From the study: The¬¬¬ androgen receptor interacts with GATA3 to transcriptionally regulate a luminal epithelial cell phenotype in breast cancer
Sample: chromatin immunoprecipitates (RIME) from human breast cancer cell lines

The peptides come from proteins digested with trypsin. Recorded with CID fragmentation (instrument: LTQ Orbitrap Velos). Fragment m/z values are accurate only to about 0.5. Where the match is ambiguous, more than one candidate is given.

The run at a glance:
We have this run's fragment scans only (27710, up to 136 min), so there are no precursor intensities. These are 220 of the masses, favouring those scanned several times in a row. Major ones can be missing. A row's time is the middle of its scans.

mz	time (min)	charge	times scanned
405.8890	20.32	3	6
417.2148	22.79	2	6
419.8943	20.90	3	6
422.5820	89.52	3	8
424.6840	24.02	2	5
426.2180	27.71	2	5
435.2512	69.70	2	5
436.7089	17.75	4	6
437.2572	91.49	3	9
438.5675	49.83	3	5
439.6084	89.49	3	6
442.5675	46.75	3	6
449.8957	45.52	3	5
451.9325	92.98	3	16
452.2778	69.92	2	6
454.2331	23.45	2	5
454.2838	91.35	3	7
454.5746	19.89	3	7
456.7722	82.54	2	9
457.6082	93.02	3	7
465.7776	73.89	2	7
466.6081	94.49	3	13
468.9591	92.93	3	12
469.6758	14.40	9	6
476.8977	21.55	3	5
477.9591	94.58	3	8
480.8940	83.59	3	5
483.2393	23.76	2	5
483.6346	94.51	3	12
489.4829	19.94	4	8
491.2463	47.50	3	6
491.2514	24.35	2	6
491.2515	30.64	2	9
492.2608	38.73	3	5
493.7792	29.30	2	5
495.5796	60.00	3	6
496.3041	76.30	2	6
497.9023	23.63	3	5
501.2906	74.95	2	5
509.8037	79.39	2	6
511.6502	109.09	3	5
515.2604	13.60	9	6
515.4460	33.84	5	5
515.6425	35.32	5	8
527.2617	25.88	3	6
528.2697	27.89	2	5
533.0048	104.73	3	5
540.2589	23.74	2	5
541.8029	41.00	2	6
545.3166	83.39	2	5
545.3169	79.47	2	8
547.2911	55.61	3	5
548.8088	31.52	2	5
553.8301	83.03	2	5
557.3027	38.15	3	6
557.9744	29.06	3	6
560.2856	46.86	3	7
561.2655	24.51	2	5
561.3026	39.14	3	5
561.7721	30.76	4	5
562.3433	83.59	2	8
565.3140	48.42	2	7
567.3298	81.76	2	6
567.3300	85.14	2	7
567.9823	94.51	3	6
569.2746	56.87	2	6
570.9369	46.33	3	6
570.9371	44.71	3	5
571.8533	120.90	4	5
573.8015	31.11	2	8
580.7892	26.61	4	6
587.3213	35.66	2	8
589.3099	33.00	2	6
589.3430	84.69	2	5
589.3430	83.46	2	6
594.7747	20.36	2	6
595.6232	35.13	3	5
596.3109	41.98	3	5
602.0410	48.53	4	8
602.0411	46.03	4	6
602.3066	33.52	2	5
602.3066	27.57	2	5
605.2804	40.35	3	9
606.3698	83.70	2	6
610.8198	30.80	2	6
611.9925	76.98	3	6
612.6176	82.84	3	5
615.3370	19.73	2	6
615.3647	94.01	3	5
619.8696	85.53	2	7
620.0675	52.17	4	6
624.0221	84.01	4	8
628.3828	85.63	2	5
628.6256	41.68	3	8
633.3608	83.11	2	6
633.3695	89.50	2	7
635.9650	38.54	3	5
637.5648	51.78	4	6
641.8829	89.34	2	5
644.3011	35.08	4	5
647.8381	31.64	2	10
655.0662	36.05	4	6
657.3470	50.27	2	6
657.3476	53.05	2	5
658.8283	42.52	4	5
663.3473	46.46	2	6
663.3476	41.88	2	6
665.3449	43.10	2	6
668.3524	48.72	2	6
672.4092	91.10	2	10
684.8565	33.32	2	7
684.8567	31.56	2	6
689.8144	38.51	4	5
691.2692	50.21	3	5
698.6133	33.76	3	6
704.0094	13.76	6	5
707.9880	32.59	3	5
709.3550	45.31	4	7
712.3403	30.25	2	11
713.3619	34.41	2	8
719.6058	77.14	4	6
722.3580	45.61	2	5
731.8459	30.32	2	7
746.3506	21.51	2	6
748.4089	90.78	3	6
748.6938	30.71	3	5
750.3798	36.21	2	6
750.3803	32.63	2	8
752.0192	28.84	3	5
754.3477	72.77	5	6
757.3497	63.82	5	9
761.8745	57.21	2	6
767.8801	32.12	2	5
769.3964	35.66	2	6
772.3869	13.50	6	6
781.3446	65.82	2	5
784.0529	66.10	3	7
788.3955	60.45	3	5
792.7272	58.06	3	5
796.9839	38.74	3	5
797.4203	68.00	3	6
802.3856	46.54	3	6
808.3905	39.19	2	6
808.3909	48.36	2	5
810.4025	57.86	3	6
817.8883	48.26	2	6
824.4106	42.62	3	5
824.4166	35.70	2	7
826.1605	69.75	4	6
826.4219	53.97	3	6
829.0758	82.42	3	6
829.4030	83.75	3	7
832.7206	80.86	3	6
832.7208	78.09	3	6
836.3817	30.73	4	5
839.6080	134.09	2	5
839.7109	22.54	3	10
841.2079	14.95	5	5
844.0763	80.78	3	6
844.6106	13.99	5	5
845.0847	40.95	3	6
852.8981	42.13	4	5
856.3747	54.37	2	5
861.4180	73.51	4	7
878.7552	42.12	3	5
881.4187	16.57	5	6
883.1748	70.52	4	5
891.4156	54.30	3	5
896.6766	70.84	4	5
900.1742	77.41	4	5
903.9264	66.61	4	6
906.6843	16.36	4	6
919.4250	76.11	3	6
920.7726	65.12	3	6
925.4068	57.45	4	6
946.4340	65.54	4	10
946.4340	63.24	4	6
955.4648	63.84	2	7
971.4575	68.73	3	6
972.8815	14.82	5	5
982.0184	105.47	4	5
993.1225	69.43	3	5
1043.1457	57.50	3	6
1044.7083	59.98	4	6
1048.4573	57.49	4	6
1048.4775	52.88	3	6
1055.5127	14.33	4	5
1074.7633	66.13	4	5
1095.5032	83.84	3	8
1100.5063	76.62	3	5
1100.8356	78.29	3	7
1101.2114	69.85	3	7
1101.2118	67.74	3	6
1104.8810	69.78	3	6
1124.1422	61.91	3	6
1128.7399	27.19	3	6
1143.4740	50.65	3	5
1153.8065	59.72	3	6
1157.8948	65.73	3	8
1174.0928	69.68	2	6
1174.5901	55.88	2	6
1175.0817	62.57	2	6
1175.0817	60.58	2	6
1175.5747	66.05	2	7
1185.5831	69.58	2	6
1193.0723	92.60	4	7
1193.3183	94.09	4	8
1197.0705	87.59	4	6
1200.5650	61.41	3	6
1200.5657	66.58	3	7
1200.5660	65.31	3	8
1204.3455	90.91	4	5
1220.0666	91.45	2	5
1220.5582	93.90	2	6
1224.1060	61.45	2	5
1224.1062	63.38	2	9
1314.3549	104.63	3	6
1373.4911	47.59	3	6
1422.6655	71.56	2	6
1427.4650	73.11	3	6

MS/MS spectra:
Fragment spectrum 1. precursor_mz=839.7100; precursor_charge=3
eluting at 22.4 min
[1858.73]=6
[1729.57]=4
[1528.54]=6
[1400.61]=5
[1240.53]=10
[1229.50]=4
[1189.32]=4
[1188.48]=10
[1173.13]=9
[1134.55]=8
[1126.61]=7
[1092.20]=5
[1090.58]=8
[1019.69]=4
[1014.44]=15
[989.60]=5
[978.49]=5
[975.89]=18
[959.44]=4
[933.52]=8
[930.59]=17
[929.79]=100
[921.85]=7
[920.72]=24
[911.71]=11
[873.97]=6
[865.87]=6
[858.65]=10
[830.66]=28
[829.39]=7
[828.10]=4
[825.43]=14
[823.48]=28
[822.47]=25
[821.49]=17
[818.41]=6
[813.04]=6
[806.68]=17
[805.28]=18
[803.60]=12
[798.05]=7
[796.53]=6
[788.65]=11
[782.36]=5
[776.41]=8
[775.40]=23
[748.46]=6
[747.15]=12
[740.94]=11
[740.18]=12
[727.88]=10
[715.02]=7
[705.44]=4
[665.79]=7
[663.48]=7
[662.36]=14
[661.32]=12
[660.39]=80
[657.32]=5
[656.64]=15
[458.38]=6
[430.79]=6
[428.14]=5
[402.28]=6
Matched peaks: 458.38 -> b9++, 656.64 -> y14-H2O++ or y14-NH3++, 660.39 -> y6, 661.32 -> y6 13C, 705.44 -> b15-H2O++, 788.65 -> y7, 813.04 -> b18-H2O++, 929.79 -> b20++, 989.60 -> y10, 1090.58 -> y11, 1134.55 -> b24-H2O++, 1188.48 -> b12, 1189.32 -> b12 13C, 1528.54 -> b16, 1729.57 -> b19
Best match: KSEDGTPAEDGTPAATGGSQPPSM[Oxidation]GR
Probability: 0.90
Alternatives: nothing close
From: Myb-binding protein 1A (MYBBP1A, Q9BQG0)

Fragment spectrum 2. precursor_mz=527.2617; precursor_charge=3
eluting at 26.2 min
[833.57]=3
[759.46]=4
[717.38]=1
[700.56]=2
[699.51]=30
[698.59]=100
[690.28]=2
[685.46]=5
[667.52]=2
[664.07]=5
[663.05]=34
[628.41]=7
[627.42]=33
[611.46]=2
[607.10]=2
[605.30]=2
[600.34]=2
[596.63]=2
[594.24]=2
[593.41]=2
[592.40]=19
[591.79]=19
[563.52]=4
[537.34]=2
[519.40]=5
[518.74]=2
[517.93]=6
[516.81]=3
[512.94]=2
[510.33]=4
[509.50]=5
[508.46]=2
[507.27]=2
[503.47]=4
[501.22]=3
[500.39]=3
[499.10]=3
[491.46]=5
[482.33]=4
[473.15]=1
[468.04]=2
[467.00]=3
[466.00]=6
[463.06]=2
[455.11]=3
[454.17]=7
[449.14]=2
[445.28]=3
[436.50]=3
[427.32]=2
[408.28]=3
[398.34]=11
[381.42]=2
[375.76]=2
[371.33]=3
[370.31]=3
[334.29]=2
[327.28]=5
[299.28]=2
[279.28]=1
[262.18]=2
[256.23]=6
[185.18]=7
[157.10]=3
Matched peaks: 185.18 -> b2, 256.23 -> b3, 327.28 -> b4, 398.34 -> b5, 563.52 -> y9++, 591.79 -> y10++, 627.42 -> y11++, 663.05 -> y12++, 698.59 -> y13++
Best match: ALAAAGYDVEKN[Deamidated]NSR
Probability: 0.65
Alternatives: ALAAAGYDVEKNN[Deamidated]SR, 0.30
Positional isomers that this scan does not fully resolve.
From: Histone H1.2 (H1-2, P16403) (or a close relative)

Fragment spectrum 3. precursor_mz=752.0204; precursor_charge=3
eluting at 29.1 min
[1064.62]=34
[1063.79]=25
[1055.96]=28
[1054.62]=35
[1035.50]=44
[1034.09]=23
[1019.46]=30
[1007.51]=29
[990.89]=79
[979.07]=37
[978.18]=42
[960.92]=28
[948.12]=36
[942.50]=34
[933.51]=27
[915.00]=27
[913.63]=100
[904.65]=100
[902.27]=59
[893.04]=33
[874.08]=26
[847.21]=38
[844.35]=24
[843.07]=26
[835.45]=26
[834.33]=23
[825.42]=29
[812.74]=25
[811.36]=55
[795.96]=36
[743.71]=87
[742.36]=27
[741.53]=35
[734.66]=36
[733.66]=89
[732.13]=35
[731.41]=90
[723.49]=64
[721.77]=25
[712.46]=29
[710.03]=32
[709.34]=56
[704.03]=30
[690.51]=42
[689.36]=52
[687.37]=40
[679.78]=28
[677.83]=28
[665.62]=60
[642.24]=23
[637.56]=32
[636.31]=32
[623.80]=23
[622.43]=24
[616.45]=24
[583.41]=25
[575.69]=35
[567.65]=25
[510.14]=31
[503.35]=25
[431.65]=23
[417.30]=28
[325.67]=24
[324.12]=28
Matched peaks: 575.69 -> y9++, 732.13 -> b13++, 795.96 -> b14++, 811.36 -> y14++, 835.45 -> b15-H2O++, 844.35 -> b15++ or b7-NH3, 904.65 -> y15++, 978.18 -> y16++, 990.89 -> b17++, 1035.50 -> y8, 1054.62 -> b18++
Best match: LGEM[Oxidation]WNNTAADDKQPYEKK
Probability: 0.99
Alternatives: nothing close
From: High mobility group protein B1 (HMGB1, P09429)

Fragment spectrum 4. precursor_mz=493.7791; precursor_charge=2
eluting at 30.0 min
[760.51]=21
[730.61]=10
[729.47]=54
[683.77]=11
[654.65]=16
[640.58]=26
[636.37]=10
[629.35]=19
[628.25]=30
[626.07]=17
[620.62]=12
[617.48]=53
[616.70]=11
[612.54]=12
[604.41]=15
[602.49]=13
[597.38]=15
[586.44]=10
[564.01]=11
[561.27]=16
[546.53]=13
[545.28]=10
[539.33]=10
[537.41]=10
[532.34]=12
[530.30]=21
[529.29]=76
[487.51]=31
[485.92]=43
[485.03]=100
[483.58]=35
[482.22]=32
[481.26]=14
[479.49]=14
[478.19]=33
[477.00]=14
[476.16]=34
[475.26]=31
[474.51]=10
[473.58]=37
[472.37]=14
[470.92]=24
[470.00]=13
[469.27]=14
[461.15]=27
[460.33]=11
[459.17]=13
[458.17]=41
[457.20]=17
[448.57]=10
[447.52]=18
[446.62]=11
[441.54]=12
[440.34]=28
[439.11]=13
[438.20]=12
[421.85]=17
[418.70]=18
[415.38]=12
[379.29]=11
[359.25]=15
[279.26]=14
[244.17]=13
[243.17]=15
Matched peaks: 359.25 -> b4, 458.17 -> b5, 459.17 -> b5 13C, 485.03 -> p-H2O++, 529.29 -> y5, 530.30 -> y5 13C, 628.25 -> y6, 729.47 -> y7, 730.61 -> y7 13C
Best match: SGLTVPTSPK
Probability: 0.99
Alternatives: nothing close
From: Programmed cell death protein 4 (PDCD4, Q53EL6)

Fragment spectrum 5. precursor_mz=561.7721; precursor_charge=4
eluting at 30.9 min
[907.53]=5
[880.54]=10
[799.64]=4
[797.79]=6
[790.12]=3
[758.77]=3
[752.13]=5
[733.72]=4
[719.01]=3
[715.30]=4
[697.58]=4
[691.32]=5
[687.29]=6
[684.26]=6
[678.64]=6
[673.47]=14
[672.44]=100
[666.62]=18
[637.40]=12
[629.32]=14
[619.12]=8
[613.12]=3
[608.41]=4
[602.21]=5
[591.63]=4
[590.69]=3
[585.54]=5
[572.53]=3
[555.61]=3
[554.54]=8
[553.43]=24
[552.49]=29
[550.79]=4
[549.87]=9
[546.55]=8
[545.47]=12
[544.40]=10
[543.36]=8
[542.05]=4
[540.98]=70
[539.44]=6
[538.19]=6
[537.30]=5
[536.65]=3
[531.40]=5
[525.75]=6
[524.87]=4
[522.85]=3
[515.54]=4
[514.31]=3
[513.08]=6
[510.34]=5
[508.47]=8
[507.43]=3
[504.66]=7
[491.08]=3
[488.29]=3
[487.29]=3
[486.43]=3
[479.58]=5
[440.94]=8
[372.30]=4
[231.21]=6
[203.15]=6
Matched peaks: 203.15 -> a2, 231.21 -> b2, 537.30 -> y4, 619.12 -> b11++, 629.32 -> y16+++, 637.40 -> y11++, 672.44 -> y17+++, 907.53 -> y7
Best match: TEELNREVAGHTEQLQM[Oxidation]SR
Probability: 0.99
Alternatives: nothing close
From: Keratin, type I cytoskeletal 19 (KRT19, P08727) (or a close relative)

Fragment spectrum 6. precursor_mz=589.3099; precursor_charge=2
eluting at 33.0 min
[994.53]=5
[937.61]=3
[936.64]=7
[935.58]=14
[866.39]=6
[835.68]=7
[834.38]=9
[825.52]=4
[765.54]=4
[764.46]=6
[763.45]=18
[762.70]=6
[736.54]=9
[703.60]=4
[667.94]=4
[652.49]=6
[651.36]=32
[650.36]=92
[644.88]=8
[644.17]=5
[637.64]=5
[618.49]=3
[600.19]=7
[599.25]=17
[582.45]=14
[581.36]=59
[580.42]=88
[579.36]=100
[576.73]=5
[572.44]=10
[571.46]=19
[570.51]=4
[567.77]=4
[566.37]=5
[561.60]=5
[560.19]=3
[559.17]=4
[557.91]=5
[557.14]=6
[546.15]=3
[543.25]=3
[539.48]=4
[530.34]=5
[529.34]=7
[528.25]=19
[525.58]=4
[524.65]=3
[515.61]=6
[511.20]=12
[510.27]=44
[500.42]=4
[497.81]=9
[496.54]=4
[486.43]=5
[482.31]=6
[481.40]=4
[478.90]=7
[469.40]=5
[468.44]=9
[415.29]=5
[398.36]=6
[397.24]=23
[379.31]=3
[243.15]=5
Matched peaks: 243.15 -> b2, 397.24 -> b4-H2O, 398.36 -> b4-H2O 13C, 415.29 -> b4, 468.44 -> y9++, 482.31 -> y4, 510.27 -> b5-H2O, 511.20 -> b5-H2O 13C, 528.25 -> b5, 529.34 -> b5 13C, 571.46 -> a6, 579.36 -> y5, 599.25 -> b6, 600.19 -> b6 13C, 650.36 -> y6, 651.36 -> y6 13C, 763.45 -> y7, 764.46 -> y7 13C, 834.38 -> y8, 935.58 -> y9, 936.64 -> y9 13C
Best match: EITALAPSTM[Oxidation]K
Probability: 0.99
Alternatives: nothing close
From: Actin, cytoplasmic 2 (ACTG1, P63261) (or a close relative)

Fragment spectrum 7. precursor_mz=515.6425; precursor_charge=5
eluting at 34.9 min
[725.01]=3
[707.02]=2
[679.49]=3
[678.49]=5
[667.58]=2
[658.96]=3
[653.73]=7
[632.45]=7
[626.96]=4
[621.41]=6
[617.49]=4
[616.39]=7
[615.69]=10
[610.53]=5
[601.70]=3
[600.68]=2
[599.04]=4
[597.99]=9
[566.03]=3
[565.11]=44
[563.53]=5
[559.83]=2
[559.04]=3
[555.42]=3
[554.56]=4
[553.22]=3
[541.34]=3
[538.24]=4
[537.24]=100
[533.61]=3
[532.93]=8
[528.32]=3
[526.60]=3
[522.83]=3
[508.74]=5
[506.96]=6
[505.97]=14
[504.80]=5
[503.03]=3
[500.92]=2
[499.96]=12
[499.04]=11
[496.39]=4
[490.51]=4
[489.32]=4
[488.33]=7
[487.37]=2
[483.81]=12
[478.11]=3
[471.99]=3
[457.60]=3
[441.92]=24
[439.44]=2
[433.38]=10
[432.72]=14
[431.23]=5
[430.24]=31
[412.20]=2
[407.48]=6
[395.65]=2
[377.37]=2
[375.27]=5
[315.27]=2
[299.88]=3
Matched peaks: 315.27 -> b3, 375.27 -> y3, 430.24 -> b4, 431.23 -> b4 13C, 441.92 -> y7++, 483.81 -> b12+++, 488.33 -> y4, 565.11 -> b14+++, 615.69 -> y15+++, 616.39 -> y5, 617.49 -> y5 13C
Best match: ADKDYHFKVDNDEN[Deamidated]EHQLSLR
Probability: 0.70
Alternatives: ADKDYHFKVDN[Deamidated]DENEHQLSLR, 0.15; ADKDYHFKVDNDENEHQ[Deamidated]LSLR, 0.10
Positional isomers that this scan does not fully resolve.
From: Nucleophosmin (NPM1, P06748)

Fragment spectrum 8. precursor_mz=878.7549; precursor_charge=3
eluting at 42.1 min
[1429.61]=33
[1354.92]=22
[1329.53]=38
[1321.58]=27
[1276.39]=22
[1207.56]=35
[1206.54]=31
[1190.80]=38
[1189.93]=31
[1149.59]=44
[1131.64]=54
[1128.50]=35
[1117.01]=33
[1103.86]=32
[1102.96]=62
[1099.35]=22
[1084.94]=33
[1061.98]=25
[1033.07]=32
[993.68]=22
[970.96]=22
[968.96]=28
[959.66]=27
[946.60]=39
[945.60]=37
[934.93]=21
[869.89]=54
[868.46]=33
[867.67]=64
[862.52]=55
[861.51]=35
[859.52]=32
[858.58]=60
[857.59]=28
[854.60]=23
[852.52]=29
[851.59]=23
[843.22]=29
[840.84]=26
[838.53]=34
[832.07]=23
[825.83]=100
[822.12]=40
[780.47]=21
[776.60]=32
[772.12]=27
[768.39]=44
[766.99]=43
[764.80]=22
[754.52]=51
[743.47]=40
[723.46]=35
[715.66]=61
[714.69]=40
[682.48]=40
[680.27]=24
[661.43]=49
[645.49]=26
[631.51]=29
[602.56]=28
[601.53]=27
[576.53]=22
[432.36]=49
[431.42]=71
Matched peaks: 431.42 -> y4, 601.53 -> y6, 661.43 -> y13++, 743.47 -> b14++, 772.12 -> b15++, 840.84 -> y16++, 851.59 -> b8-NH3, 858.58 -> y8, 859.52 -> y8 13C, 945.60 -> y9, 968.96 -> y19++, 1102.96 -> b21++, 1149.59 -> y11, 1189.93 -> y23++, 1206.54 -> y12, 1321.58 -> y13
Best match: QKPMNVGLSETQN[Deamidated]GGM[Oxidation]SQEAVGNIK
Probability: 0.85
Alternatives: nothing close
From: ATP-dependent RNA helicase DDX18 (DDX18, Q9NVP1)

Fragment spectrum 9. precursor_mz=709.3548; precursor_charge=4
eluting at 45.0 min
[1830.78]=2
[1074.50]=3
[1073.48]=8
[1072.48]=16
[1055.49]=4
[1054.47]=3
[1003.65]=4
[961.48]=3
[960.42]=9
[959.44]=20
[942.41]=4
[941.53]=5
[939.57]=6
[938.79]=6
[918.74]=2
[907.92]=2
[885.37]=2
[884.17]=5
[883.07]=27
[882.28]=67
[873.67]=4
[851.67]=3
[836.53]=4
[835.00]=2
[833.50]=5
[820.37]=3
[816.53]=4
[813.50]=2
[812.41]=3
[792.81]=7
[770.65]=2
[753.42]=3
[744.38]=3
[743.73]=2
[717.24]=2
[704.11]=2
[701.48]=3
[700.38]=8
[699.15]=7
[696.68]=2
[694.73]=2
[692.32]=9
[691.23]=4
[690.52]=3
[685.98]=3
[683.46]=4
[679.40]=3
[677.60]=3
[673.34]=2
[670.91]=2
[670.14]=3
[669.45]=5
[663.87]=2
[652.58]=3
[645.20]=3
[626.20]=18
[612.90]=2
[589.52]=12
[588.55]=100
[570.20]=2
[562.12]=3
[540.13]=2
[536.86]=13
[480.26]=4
Matched peaks: 536.86 -> b9++, 588.55 -> y17+++, 626.20 -> y18+++, 690.52 -> y6-NH3, 717.24 -> b6, 812.41 -> b7-H2O, 813.50 -> b7-H2O 13C, 820.37 -> y7, 833.50 -> y16++, 882.28 -> y17++, 938.79 -> y18++, 959.44 -> b8, 960.42 -> b8 13C, 1054.47 -> b9-H2O, 1072.48 -> b9, 1073.48 -> b9 13C
Best match: EAEEEELEIPPQYQAGGSGIHRPVAK
Probability: 0.90
Alternatives: nothing close
From: RRP12-like protein (RRP12, Q5JTH9)

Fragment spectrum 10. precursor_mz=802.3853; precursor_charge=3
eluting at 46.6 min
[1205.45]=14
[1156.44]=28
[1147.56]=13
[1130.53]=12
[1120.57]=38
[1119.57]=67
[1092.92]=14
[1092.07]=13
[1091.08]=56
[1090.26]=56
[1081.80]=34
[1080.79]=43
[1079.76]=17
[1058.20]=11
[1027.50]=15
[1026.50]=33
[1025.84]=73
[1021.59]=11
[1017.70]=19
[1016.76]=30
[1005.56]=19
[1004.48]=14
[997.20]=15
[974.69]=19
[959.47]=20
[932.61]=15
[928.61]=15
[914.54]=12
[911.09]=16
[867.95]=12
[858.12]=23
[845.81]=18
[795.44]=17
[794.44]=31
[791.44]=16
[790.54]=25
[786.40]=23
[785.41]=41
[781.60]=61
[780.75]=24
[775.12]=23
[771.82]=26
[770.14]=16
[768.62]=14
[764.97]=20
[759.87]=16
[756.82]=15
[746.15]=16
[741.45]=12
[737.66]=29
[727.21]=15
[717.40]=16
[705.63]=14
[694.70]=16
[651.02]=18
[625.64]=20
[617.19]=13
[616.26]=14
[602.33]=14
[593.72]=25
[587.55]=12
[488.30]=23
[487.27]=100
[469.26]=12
Matched peaks: 625.64 -> y11++, 651.02 -> b12++, 867.95 -> y15++, 911.09 -> b16++, 914.54 -> b8, 932.61 -> y16++, 997.20 -> y17++, 1025.84 -> y18++, 1079.76 -> b19++, 1090.26 -> y19++, 1156.44 -> b10
Best match: LLEGEESRLESGMQNM[Oxidation]SIHTK
Probability: 0.75
Alternatives: LLEGEESRLESGM[Oxidation]QNMSIHTK, 0.25
Positional isomers that this scan does not fully resolve.
From: Keratin, type II cytoskeletal 8 (KRT8, P05787) (or a close relative)

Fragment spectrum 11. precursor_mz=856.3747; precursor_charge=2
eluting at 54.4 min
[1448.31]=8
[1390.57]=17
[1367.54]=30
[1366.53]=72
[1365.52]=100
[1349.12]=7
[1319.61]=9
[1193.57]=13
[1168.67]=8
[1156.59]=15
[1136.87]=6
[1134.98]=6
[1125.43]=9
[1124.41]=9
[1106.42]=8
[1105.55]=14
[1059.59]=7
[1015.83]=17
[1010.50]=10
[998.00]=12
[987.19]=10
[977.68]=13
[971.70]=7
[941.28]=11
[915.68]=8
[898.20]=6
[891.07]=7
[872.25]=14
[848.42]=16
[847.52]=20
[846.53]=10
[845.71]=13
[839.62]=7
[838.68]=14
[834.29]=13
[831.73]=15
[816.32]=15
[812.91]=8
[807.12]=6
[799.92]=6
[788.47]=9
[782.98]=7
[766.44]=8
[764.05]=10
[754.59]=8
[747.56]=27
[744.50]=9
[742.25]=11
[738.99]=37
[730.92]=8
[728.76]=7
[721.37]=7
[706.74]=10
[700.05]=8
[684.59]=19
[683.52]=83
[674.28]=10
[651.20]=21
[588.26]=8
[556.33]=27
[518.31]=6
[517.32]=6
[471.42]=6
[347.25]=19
Matched peaks: 347.25 -> b3, 556.33 -> y4, 588.26 -> b6, 683.52 -> y11++, 747.56 -> y12++, 782.98 -> y13++, 848.42 -> y6, 1010.50 -> b9-NH3, 1124.41 -> y8, 1156.59 -> b10, 1193.57 -> y9-H2O, 1319.61 -> b11, 1365.52 -> y11, 1366.53 -> y11 13C, 1390.57 -> b12
Best match: FAQPGSFEYEYAM[Oxidation]R
Probability: 0.99
Alternatives: nothing close
From: Non-POU domain-containing octamer-binding protein (NONO, Q15233)

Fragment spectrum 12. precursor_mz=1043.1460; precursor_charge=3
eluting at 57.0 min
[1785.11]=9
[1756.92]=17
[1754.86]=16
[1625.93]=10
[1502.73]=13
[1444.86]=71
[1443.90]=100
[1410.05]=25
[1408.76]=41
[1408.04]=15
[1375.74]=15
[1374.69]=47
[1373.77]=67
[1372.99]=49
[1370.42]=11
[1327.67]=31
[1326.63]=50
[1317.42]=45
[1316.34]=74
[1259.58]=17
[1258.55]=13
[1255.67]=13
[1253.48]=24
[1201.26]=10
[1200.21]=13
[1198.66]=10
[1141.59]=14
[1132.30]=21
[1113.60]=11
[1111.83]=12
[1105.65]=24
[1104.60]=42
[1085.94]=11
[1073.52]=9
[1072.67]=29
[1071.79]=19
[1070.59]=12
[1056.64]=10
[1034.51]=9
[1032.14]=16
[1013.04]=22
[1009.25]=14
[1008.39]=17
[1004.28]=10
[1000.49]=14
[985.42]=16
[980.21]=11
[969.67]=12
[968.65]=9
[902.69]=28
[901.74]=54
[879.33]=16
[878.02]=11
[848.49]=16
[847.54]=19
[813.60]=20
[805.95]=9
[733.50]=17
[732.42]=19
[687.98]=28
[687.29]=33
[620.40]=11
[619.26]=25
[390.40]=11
Matched peaks: 390.40 -> y4, 619.26 -> y7, 620.40 -> y7 13C, 687.29 -> y15++, 732.42 -> y8, 813.60 -> b16++, 847.54 -> y9, 878.02 -> b17++ or y27+++, 901.74 -> y19++, 985.42 -> b9, 1008.39 -> y21++, 1032.14 -> b21-H2O++, 1056.64 -> b10, 1104.60 -> y12, 1105.65 -> y12 13C, 1113.60 -> b11, 1132.30 -> b23-H2O++, 1198.66 -> b24++, 1258.55 -> y26++ or y14-H2O, 1259.58 -> y14-NH3, 1316.34 -> y27++, 1326.63 -> b13, 1327.67 -> b13 13C, 1372.99 -> y28++, 1373.77 -> y15, 1374.69 -> y15 13C, 1408.04 -> y29++, 1443.90 -> y30++, 1502.73 -> y16, 1625.93 -> b16, 1754.86 -> b17
Best match: LQAALDDEEAGGRPAMEPGN[Deamidated]GSLDLGGDSAGR
Probability: 0.95
Alternatives: nothing close
From: Heterogeneous nuclear ribonucleoprotein U (HNRNPU, Q00839)

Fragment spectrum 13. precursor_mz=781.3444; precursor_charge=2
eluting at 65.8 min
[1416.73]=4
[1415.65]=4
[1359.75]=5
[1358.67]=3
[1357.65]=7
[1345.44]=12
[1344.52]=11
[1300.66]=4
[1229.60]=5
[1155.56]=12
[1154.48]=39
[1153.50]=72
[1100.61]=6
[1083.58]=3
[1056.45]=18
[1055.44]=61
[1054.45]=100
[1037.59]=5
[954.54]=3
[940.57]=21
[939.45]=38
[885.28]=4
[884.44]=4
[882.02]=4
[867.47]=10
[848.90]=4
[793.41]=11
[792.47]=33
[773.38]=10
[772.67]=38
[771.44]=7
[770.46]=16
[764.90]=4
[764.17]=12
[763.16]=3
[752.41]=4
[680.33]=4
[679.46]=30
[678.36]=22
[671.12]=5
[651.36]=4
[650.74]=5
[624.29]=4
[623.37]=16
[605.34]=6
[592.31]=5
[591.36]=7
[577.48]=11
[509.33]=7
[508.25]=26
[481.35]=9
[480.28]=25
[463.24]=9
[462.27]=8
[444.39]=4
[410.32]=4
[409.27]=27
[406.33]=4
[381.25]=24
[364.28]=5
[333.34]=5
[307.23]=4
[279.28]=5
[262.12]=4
Matched peaks: 262.12 -> b3, 333.34 -> y3, 381.25 -> a4, 409.27 -> b4, 410.32 -> b4 13C, 462.27 -> y4, 480.28 -> a5, 508.25 -> b5, 509.33 -> b5 13C, 577.48 -> y10++, 591.36 -> y5, 605.34 -> b6-H2O, 623.37 -> b6, 624.29 -> b6 13C, 650.74 -> y11++, 678.36 -> y6, 679.46 -> y12++, 752.41 -> b7-H2O, 770.46 -> b7, 771.44 -> b7 13C, 772.67 -> p-H2O++, 792.47 -> y7, 793.41 -> y7 13C, 867.47 -> b8-NH3, 884.44 -> b8, 939.45 -> y8, 940.57 -> y8 13C, 954.54 -> b9-NH3, 1054.45 -> y9, 1055.44 -> y9 13C, 1083.58 -> b10-NH3, 1100.61 -> b10, 1153.50 -> y10, 1154.48 -> y10 13C, 1229.60 -> b11, 1300.66 -> y11, 1344.52 -> b12, 1357.65 -> y12, 1358.67 -> y12 13C, 1415.65 -> b13, 1416.73 -> b13 13C
Best match: GFGFVDFNSEEDAK
Probability: 0.99
Alternatives: nothing close
From: Nucleolin (NCL, P19338)

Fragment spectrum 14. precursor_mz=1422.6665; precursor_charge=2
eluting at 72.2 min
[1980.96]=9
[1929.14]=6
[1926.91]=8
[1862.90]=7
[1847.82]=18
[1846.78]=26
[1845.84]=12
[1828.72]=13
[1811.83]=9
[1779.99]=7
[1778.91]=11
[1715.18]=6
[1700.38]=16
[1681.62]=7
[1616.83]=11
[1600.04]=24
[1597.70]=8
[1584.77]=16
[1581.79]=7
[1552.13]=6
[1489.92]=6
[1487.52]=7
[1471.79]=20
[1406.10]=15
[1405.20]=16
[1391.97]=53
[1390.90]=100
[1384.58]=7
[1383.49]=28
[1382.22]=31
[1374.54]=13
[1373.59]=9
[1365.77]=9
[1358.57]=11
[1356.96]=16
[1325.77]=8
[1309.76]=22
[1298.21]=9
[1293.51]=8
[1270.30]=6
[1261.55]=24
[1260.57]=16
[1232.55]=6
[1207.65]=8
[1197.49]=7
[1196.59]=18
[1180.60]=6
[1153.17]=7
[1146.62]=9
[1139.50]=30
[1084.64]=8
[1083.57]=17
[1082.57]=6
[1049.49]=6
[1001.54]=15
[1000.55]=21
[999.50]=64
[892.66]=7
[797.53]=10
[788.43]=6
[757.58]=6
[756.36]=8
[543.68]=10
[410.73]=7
Matched peaks: 788.43 -> y6, 999.50 -> y8, 1000.55 -> y8 13C, 1049.49 -> b9-NH3, 1146.62 -> y9, 1260.57 -> y10, 1358.57 -> b11, 1373.59 -> y11, 1471.79 -> b12, 1584.77 -> b13, 1597.70 -> y13-H2O, 1778.91 -> y14, 1779.99 -> y14 13C, 1845.84 -> b15
Best match: FNKDQQSAFYEILNM[Oxidation]PNLNEEQR
Probability: 0.90
Alternatives: nothing close
From: Immunoglobulin G-binding protein A (spa, P38507, Staphylococcus aureus), a common contaminant

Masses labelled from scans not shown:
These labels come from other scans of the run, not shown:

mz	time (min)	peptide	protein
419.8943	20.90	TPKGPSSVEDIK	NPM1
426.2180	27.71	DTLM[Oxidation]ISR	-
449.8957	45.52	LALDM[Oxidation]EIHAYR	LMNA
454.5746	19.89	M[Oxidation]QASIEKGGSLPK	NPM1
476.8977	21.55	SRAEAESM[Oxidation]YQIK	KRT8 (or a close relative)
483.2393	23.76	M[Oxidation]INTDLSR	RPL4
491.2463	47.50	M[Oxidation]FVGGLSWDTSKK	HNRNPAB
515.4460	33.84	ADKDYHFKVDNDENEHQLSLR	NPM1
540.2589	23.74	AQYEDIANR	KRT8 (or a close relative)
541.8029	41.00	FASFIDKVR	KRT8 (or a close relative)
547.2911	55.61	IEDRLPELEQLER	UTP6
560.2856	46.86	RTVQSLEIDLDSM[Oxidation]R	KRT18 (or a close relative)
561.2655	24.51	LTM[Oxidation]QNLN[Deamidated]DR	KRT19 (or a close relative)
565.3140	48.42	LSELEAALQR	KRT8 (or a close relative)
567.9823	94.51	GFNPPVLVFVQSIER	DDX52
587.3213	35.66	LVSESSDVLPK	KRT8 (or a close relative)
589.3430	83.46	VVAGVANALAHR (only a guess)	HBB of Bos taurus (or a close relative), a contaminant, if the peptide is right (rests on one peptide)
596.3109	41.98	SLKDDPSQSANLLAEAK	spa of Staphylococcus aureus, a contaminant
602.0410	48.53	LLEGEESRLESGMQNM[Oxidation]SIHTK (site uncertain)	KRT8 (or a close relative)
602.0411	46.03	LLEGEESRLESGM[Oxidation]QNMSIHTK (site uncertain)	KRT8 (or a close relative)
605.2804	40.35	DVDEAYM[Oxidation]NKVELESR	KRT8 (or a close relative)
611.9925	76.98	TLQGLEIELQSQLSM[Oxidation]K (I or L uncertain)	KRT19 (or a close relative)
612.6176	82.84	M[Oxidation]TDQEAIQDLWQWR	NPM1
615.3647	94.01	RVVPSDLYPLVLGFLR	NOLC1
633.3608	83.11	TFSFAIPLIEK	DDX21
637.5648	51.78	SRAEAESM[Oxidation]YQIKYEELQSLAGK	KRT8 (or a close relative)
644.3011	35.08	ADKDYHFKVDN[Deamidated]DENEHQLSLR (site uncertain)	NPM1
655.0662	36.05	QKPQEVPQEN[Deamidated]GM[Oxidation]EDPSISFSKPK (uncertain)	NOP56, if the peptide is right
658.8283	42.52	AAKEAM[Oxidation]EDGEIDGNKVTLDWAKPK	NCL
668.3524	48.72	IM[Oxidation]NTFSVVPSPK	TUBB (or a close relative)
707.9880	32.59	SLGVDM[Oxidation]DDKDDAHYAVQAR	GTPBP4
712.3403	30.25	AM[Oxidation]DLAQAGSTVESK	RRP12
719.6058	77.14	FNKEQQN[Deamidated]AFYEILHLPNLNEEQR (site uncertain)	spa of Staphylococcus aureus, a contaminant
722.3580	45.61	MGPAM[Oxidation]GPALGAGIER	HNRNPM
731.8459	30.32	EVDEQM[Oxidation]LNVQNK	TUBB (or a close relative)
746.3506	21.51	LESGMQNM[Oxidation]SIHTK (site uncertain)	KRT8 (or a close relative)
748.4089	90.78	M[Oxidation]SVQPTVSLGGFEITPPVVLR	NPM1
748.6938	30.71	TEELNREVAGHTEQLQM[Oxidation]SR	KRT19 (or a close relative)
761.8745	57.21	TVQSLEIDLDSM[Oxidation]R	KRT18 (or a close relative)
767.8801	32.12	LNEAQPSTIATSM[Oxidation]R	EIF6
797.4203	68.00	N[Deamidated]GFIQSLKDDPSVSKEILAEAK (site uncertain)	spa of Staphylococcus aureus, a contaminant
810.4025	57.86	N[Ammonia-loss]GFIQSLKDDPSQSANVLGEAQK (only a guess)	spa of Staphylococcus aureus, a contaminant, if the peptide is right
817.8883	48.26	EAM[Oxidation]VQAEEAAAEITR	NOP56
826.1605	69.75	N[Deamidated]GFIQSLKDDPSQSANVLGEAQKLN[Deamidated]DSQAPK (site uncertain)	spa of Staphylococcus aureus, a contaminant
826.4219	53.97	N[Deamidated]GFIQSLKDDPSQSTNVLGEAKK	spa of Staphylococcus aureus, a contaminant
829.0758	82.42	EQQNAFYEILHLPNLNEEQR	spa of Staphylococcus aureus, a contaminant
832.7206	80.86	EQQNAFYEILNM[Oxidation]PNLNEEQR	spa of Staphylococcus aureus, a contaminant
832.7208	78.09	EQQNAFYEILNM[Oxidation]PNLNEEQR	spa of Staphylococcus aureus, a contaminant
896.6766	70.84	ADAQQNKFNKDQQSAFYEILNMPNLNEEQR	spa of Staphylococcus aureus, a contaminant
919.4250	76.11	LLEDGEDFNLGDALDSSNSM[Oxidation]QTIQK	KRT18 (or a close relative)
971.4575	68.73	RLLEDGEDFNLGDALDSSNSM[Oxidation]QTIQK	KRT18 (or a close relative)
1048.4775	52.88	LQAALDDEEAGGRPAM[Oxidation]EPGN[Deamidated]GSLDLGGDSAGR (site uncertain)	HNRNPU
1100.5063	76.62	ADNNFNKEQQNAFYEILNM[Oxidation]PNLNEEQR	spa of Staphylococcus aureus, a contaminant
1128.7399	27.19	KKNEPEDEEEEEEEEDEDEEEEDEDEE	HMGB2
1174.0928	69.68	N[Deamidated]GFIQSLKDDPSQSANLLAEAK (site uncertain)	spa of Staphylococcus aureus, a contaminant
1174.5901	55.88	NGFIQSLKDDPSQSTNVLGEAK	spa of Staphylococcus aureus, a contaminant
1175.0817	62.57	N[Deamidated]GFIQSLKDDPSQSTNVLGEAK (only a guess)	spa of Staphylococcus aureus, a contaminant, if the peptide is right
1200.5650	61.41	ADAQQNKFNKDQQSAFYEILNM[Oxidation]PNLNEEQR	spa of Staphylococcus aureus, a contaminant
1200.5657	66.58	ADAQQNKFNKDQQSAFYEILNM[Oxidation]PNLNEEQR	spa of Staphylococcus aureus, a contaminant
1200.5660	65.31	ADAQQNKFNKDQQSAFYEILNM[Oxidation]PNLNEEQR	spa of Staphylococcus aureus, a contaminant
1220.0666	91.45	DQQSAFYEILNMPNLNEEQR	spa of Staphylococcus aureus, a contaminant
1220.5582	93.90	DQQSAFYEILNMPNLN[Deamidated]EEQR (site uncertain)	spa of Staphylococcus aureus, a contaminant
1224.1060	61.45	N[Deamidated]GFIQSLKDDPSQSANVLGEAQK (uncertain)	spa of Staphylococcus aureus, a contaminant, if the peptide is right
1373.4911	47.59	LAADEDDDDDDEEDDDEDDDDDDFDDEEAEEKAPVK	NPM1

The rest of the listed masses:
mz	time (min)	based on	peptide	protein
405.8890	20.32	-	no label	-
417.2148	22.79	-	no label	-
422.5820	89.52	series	likely an ethoxylated polymer, in a series with steps of C2H4O	-
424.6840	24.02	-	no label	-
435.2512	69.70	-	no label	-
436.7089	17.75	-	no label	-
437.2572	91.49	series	likely an ethoxylated polymer, in a series with steps of C2H4O	-
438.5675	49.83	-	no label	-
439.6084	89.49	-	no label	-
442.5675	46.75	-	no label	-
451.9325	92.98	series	likely an ethoxylated polymer, in a series with steps of C2H4O	-
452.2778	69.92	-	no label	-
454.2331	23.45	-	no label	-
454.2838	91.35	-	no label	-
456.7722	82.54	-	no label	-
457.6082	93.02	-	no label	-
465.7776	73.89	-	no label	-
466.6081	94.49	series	likely an ethoxylated polymer, in a series with steps of C2H4O	-
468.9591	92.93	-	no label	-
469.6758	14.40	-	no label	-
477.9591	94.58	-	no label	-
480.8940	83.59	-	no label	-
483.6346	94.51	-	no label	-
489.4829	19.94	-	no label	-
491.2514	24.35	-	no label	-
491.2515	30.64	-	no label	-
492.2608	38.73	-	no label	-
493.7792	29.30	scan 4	SGLTVPTSPK	PDCD4
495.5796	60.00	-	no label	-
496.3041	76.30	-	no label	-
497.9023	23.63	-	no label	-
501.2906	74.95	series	likely an ethoxylated polymer, in a series with steps of C2H4O	-
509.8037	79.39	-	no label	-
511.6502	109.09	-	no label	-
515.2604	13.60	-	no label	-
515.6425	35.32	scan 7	ADKDYHFKVDNDEN[Deamidated]EHQLSLR (site uncertain)	NPM1
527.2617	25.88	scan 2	ALAAAGYDVEKN[Deamidated]NSR (site uncertain)	H1-2 (or a close relative)
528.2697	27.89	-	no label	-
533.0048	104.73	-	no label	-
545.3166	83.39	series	likely an ethoxylated polymer, in a series with steps of C2H4O	-
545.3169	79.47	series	likely an ethoxylated polymer, in a series with steps of C2H4O	-
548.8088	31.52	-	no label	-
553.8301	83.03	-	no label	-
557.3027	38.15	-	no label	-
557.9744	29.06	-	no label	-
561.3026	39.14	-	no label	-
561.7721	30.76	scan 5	TEELNREVAGHTEQLQM[Oxidation]SR	KRT19 (or a close relative)
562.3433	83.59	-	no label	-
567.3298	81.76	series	likely an ethoxylated polymer, in a series with steps of C2H4O	-
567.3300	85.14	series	likely an ethoxylated polymer, in a series with steps of C2H4O	-
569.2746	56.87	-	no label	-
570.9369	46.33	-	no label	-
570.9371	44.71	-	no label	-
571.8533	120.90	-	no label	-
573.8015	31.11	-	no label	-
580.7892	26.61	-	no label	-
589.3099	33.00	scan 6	EITALAPSTM[Oxidation]K	ACTG1 (or a close relative)
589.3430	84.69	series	likely an ethoxylated polymer, in a series with steps of C2H4O	-
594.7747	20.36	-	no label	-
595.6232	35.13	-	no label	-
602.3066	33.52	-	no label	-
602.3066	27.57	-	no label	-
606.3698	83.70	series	likely an ethoxylated polymer, in a series with steps of C2H4O	-
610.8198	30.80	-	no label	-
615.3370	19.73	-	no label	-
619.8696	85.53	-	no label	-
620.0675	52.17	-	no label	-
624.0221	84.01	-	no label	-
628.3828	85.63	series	likely an ethoxylated polymer, in a series with steps of C2H4O	-
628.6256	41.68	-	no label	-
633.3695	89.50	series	likely an ethoxylated polymer, in a series with steps of C2H4O	-
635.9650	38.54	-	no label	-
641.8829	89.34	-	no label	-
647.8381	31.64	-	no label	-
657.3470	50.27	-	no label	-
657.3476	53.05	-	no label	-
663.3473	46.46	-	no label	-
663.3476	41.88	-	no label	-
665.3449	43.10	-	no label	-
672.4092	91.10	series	likely an ethoxylated polymer, in a series with steps of C2H4O	-
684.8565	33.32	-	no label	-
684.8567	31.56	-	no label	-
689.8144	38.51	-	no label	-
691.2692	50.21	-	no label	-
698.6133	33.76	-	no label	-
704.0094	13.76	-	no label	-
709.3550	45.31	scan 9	EAEEEELEIPPQYQAGGSGIHRPVAK	RRP12
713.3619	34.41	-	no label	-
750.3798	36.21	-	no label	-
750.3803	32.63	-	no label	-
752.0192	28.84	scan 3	LGEM[Oxidation]WNNTAADDKQPYEKK	HMGB1
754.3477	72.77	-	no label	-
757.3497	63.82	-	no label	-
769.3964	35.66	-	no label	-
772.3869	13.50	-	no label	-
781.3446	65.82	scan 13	GFGFVDFNSEEDAK	NCL
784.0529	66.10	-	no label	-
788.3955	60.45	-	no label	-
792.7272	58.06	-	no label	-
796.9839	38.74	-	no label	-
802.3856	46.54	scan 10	LLEGEESRLESGMQNM[Oxidation]SIHTK (site uncertain)	KRT8 (or a close relative)
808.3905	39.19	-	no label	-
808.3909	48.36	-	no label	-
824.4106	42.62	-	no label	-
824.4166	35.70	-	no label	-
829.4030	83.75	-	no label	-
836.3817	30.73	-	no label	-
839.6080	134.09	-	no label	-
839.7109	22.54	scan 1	KSEDGTPAEDGTPAATGGSQPPSM[Oxidation]GR	MYBBP1A
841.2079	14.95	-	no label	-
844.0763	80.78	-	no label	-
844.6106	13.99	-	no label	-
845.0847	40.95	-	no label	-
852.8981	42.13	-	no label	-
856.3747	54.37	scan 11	FAQPGSFEYEYAM[Oxidation]R	NONO
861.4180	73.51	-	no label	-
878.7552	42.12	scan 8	QKPMNVGLSETQN[Deamidated]GGM[Oxidation]SQEAVGNIK	DDX18
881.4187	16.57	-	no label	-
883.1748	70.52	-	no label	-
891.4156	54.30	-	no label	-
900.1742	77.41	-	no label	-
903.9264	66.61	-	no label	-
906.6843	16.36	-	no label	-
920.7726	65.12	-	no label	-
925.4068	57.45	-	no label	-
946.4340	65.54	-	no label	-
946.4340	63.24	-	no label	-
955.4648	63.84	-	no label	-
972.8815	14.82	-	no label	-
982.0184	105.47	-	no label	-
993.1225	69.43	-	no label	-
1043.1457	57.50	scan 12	LQAALDDEEAGGRPAMEPGN[Deamidated]GSLDLGGDSAGR	HNRNPU
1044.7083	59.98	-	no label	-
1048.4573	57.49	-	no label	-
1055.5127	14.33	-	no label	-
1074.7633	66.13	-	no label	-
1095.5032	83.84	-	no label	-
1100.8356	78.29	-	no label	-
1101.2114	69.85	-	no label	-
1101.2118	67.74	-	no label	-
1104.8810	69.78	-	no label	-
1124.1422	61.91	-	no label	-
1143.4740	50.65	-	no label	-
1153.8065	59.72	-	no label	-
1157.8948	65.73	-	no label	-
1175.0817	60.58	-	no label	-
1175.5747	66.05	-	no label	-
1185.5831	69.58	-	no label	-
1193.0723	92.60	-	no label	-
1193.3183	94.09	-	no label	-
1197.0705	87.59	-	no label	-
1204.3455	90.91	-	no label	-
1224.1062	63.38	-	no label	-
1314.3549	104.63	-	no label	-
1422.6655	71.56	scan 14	FNKDQQSAFYEILNM[Oxidation]PNLNEEQR	spa of Staphylococcus aureus, a contaminant
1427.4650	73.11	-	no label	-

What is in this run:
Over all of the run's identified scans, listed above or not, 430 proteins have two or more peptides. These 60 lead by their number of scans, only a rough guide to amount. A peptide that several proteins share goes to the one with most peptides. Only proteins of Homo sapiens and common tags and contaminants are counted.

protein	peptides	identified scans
Immunoglobulin G-binding protein A (spa, P38507, Staphylococcus aureus), a common contaminant	70	650
Keratin, type II cytoskeletal 8 (KRT8, P05787)	35	220
Nucleophosmin (NPM1, P06748)	20	154
Nucleolin (NCL, P19338)	40	144
Nucleolar RNA helicase 2 (DDX21, Q9NR30)	44	126
Keratin, type I cytoskeletal 19 (KRT19, P08727)	30	124
Keratin, type I cytoskeletal 18 (KRT18, P05783)	27	115
Desmoplakin (DSP, P15924)	60	108
Prelamin-A/C (LMNA, P02545)	28	71
Nucleolar protein 56 (NOP56, O00567)	21	66
Nucleolar protein 58 (NOP58, Q9Y2X3)	17	65
RNA cytidine acetyltransferase (NAT10, Q9H0A0)	26	64
Poly [ADP-ribose] polymerase 1 (PARP1, P09874)	30	63
Protein RRP5 homolog (PDCD11, Q14690)	36	62
Heterogeneous nuclear ribonucleoproteins A2/B1 (HNRNPA2B1, P22626)	19	60
Ribosomal L1 domain-containing protein 1 (RSL1D1, O76021)	17	56
RRP12-like protein (RRP12, Q5JTH9)	21	54
Neuroblast differentiation-associated protein AHNAK (AHNAK, Q09666)	32	53
Keratin, type II cytoskeletal 1 (KRT1, P04264), a common contaminant	21	50
rRNA 2'-O-methyltransferase fibrillarin (FBL, P22087)	14	50
GTP-binding protein 4 (GTPBP4, Q9BZE4)	20	49
Heterogeneous nuclear ribonucleoprotein U (HNRNPU, Q00839)	16	46
Albumin (ALB, P02769, Bos taurus), a common contaminant	14	46
ATP-dependent RNA helicase A (DHX9, Q08211)	22	42
Myb-binding protein 1A (MYBBP1A, Q9BQG0)	18	42
Heterogeneous nuclear ribonucleoprotein K (HNRNPK, P61978)	15	42
DNA-dependent protein kinase catalytic subunit (PRKDC, P78527)	28	41
Large ribosomal subunit protein uL4 (RPL4, P36578)	14	41
ATP-dependent RNA helicase DDX24 (DDX24, Q9GZR7)	19	40
pre-rRNA 2'-O-ribose RNA methyltransferase FTSJ3 (FTSJ3, Q8IY81)	16	40
Nucleolar and coiled-body phosphoprotein 1 (NOLC1, Q14978)	12	40
ATP-dependent RNA helicase DDX54 (DDX54, Q8TDD1)	17	39
H/ACA ribonucleoprotein complex subunit DKC1 (DKC1, O60832)	17	38
Heat shock cognate 71 kDa protein (HSPA8, P11142)	15	36
X-ray repair cross-complementing protein 6 (XRCC6, P12956)	17	35
ATP-dependent RNA helicase DDX18 (DDX18, Q9NVP1)	13	35
Actin, cytoplasmic 2 (ACTG1, P63261) (or a close relative)	10	35
Treacle protein (TCOF1, Q13428)	18	33
Splicing factor, proline- and glutamine-rich (SFPQ, P23246)	13	33
Tubulin beta chain (TUBB, P07437)	10	33
Probable ATP-dependent RNA helicase DDX27 (DDX27, Q96GQ7)	20	32
X-ray repair cross-complementing protein 5 (XRCC5, P13010)	15	32
Histone H1.2 (H1-2, P16403)	11	32
Fatty acid synthase (FASN, P49327)	17	31
Probable ATP-dependent RNA helicase DDX17 (DDX17, Q92841)	16	30
Plectin (PLEC, Q15149)	21	29
HEAT repeat-containing protein 1 (HEATR1, Q9H583)	16	29
Large ribosomal subunit protein eL8 (RPL7A, P62424)	11	29
DNA topoisomerase 1 (TOP1, P11387)	13	28
Guanine nucleotide-binding protein-like 3 (GNL3, Q9BVP2)	13	28
Histone H1.5 (H1-5, P16401)	10	28
CCAAT/enhancer-binding protein zeta (CEBPZ, Q03701)	16	27
High mobility group protein B1 (HMGB1, P09429)	12	27
Pescadillo homolog (PES1, O00541)	12	27
Heterogeneous nuclear ribonucleoproteins C1/C2 (HNRNPC, P07910)	11	27
Histone H2B type 3-B (H2BC26, Q8N257) (or a close relative)	5	27
ATP-dependent RNA helicase DDX50 (DDX50, Q9BQ39)	11	26
RNA-binding protein 34 (RBM34, P42696)	14	25
Nucleolar transcription factor 1 (UBTF, P17480)	13	25
Non-POU domain-containing octamer-binding protein (NONO, Q15233)	9	25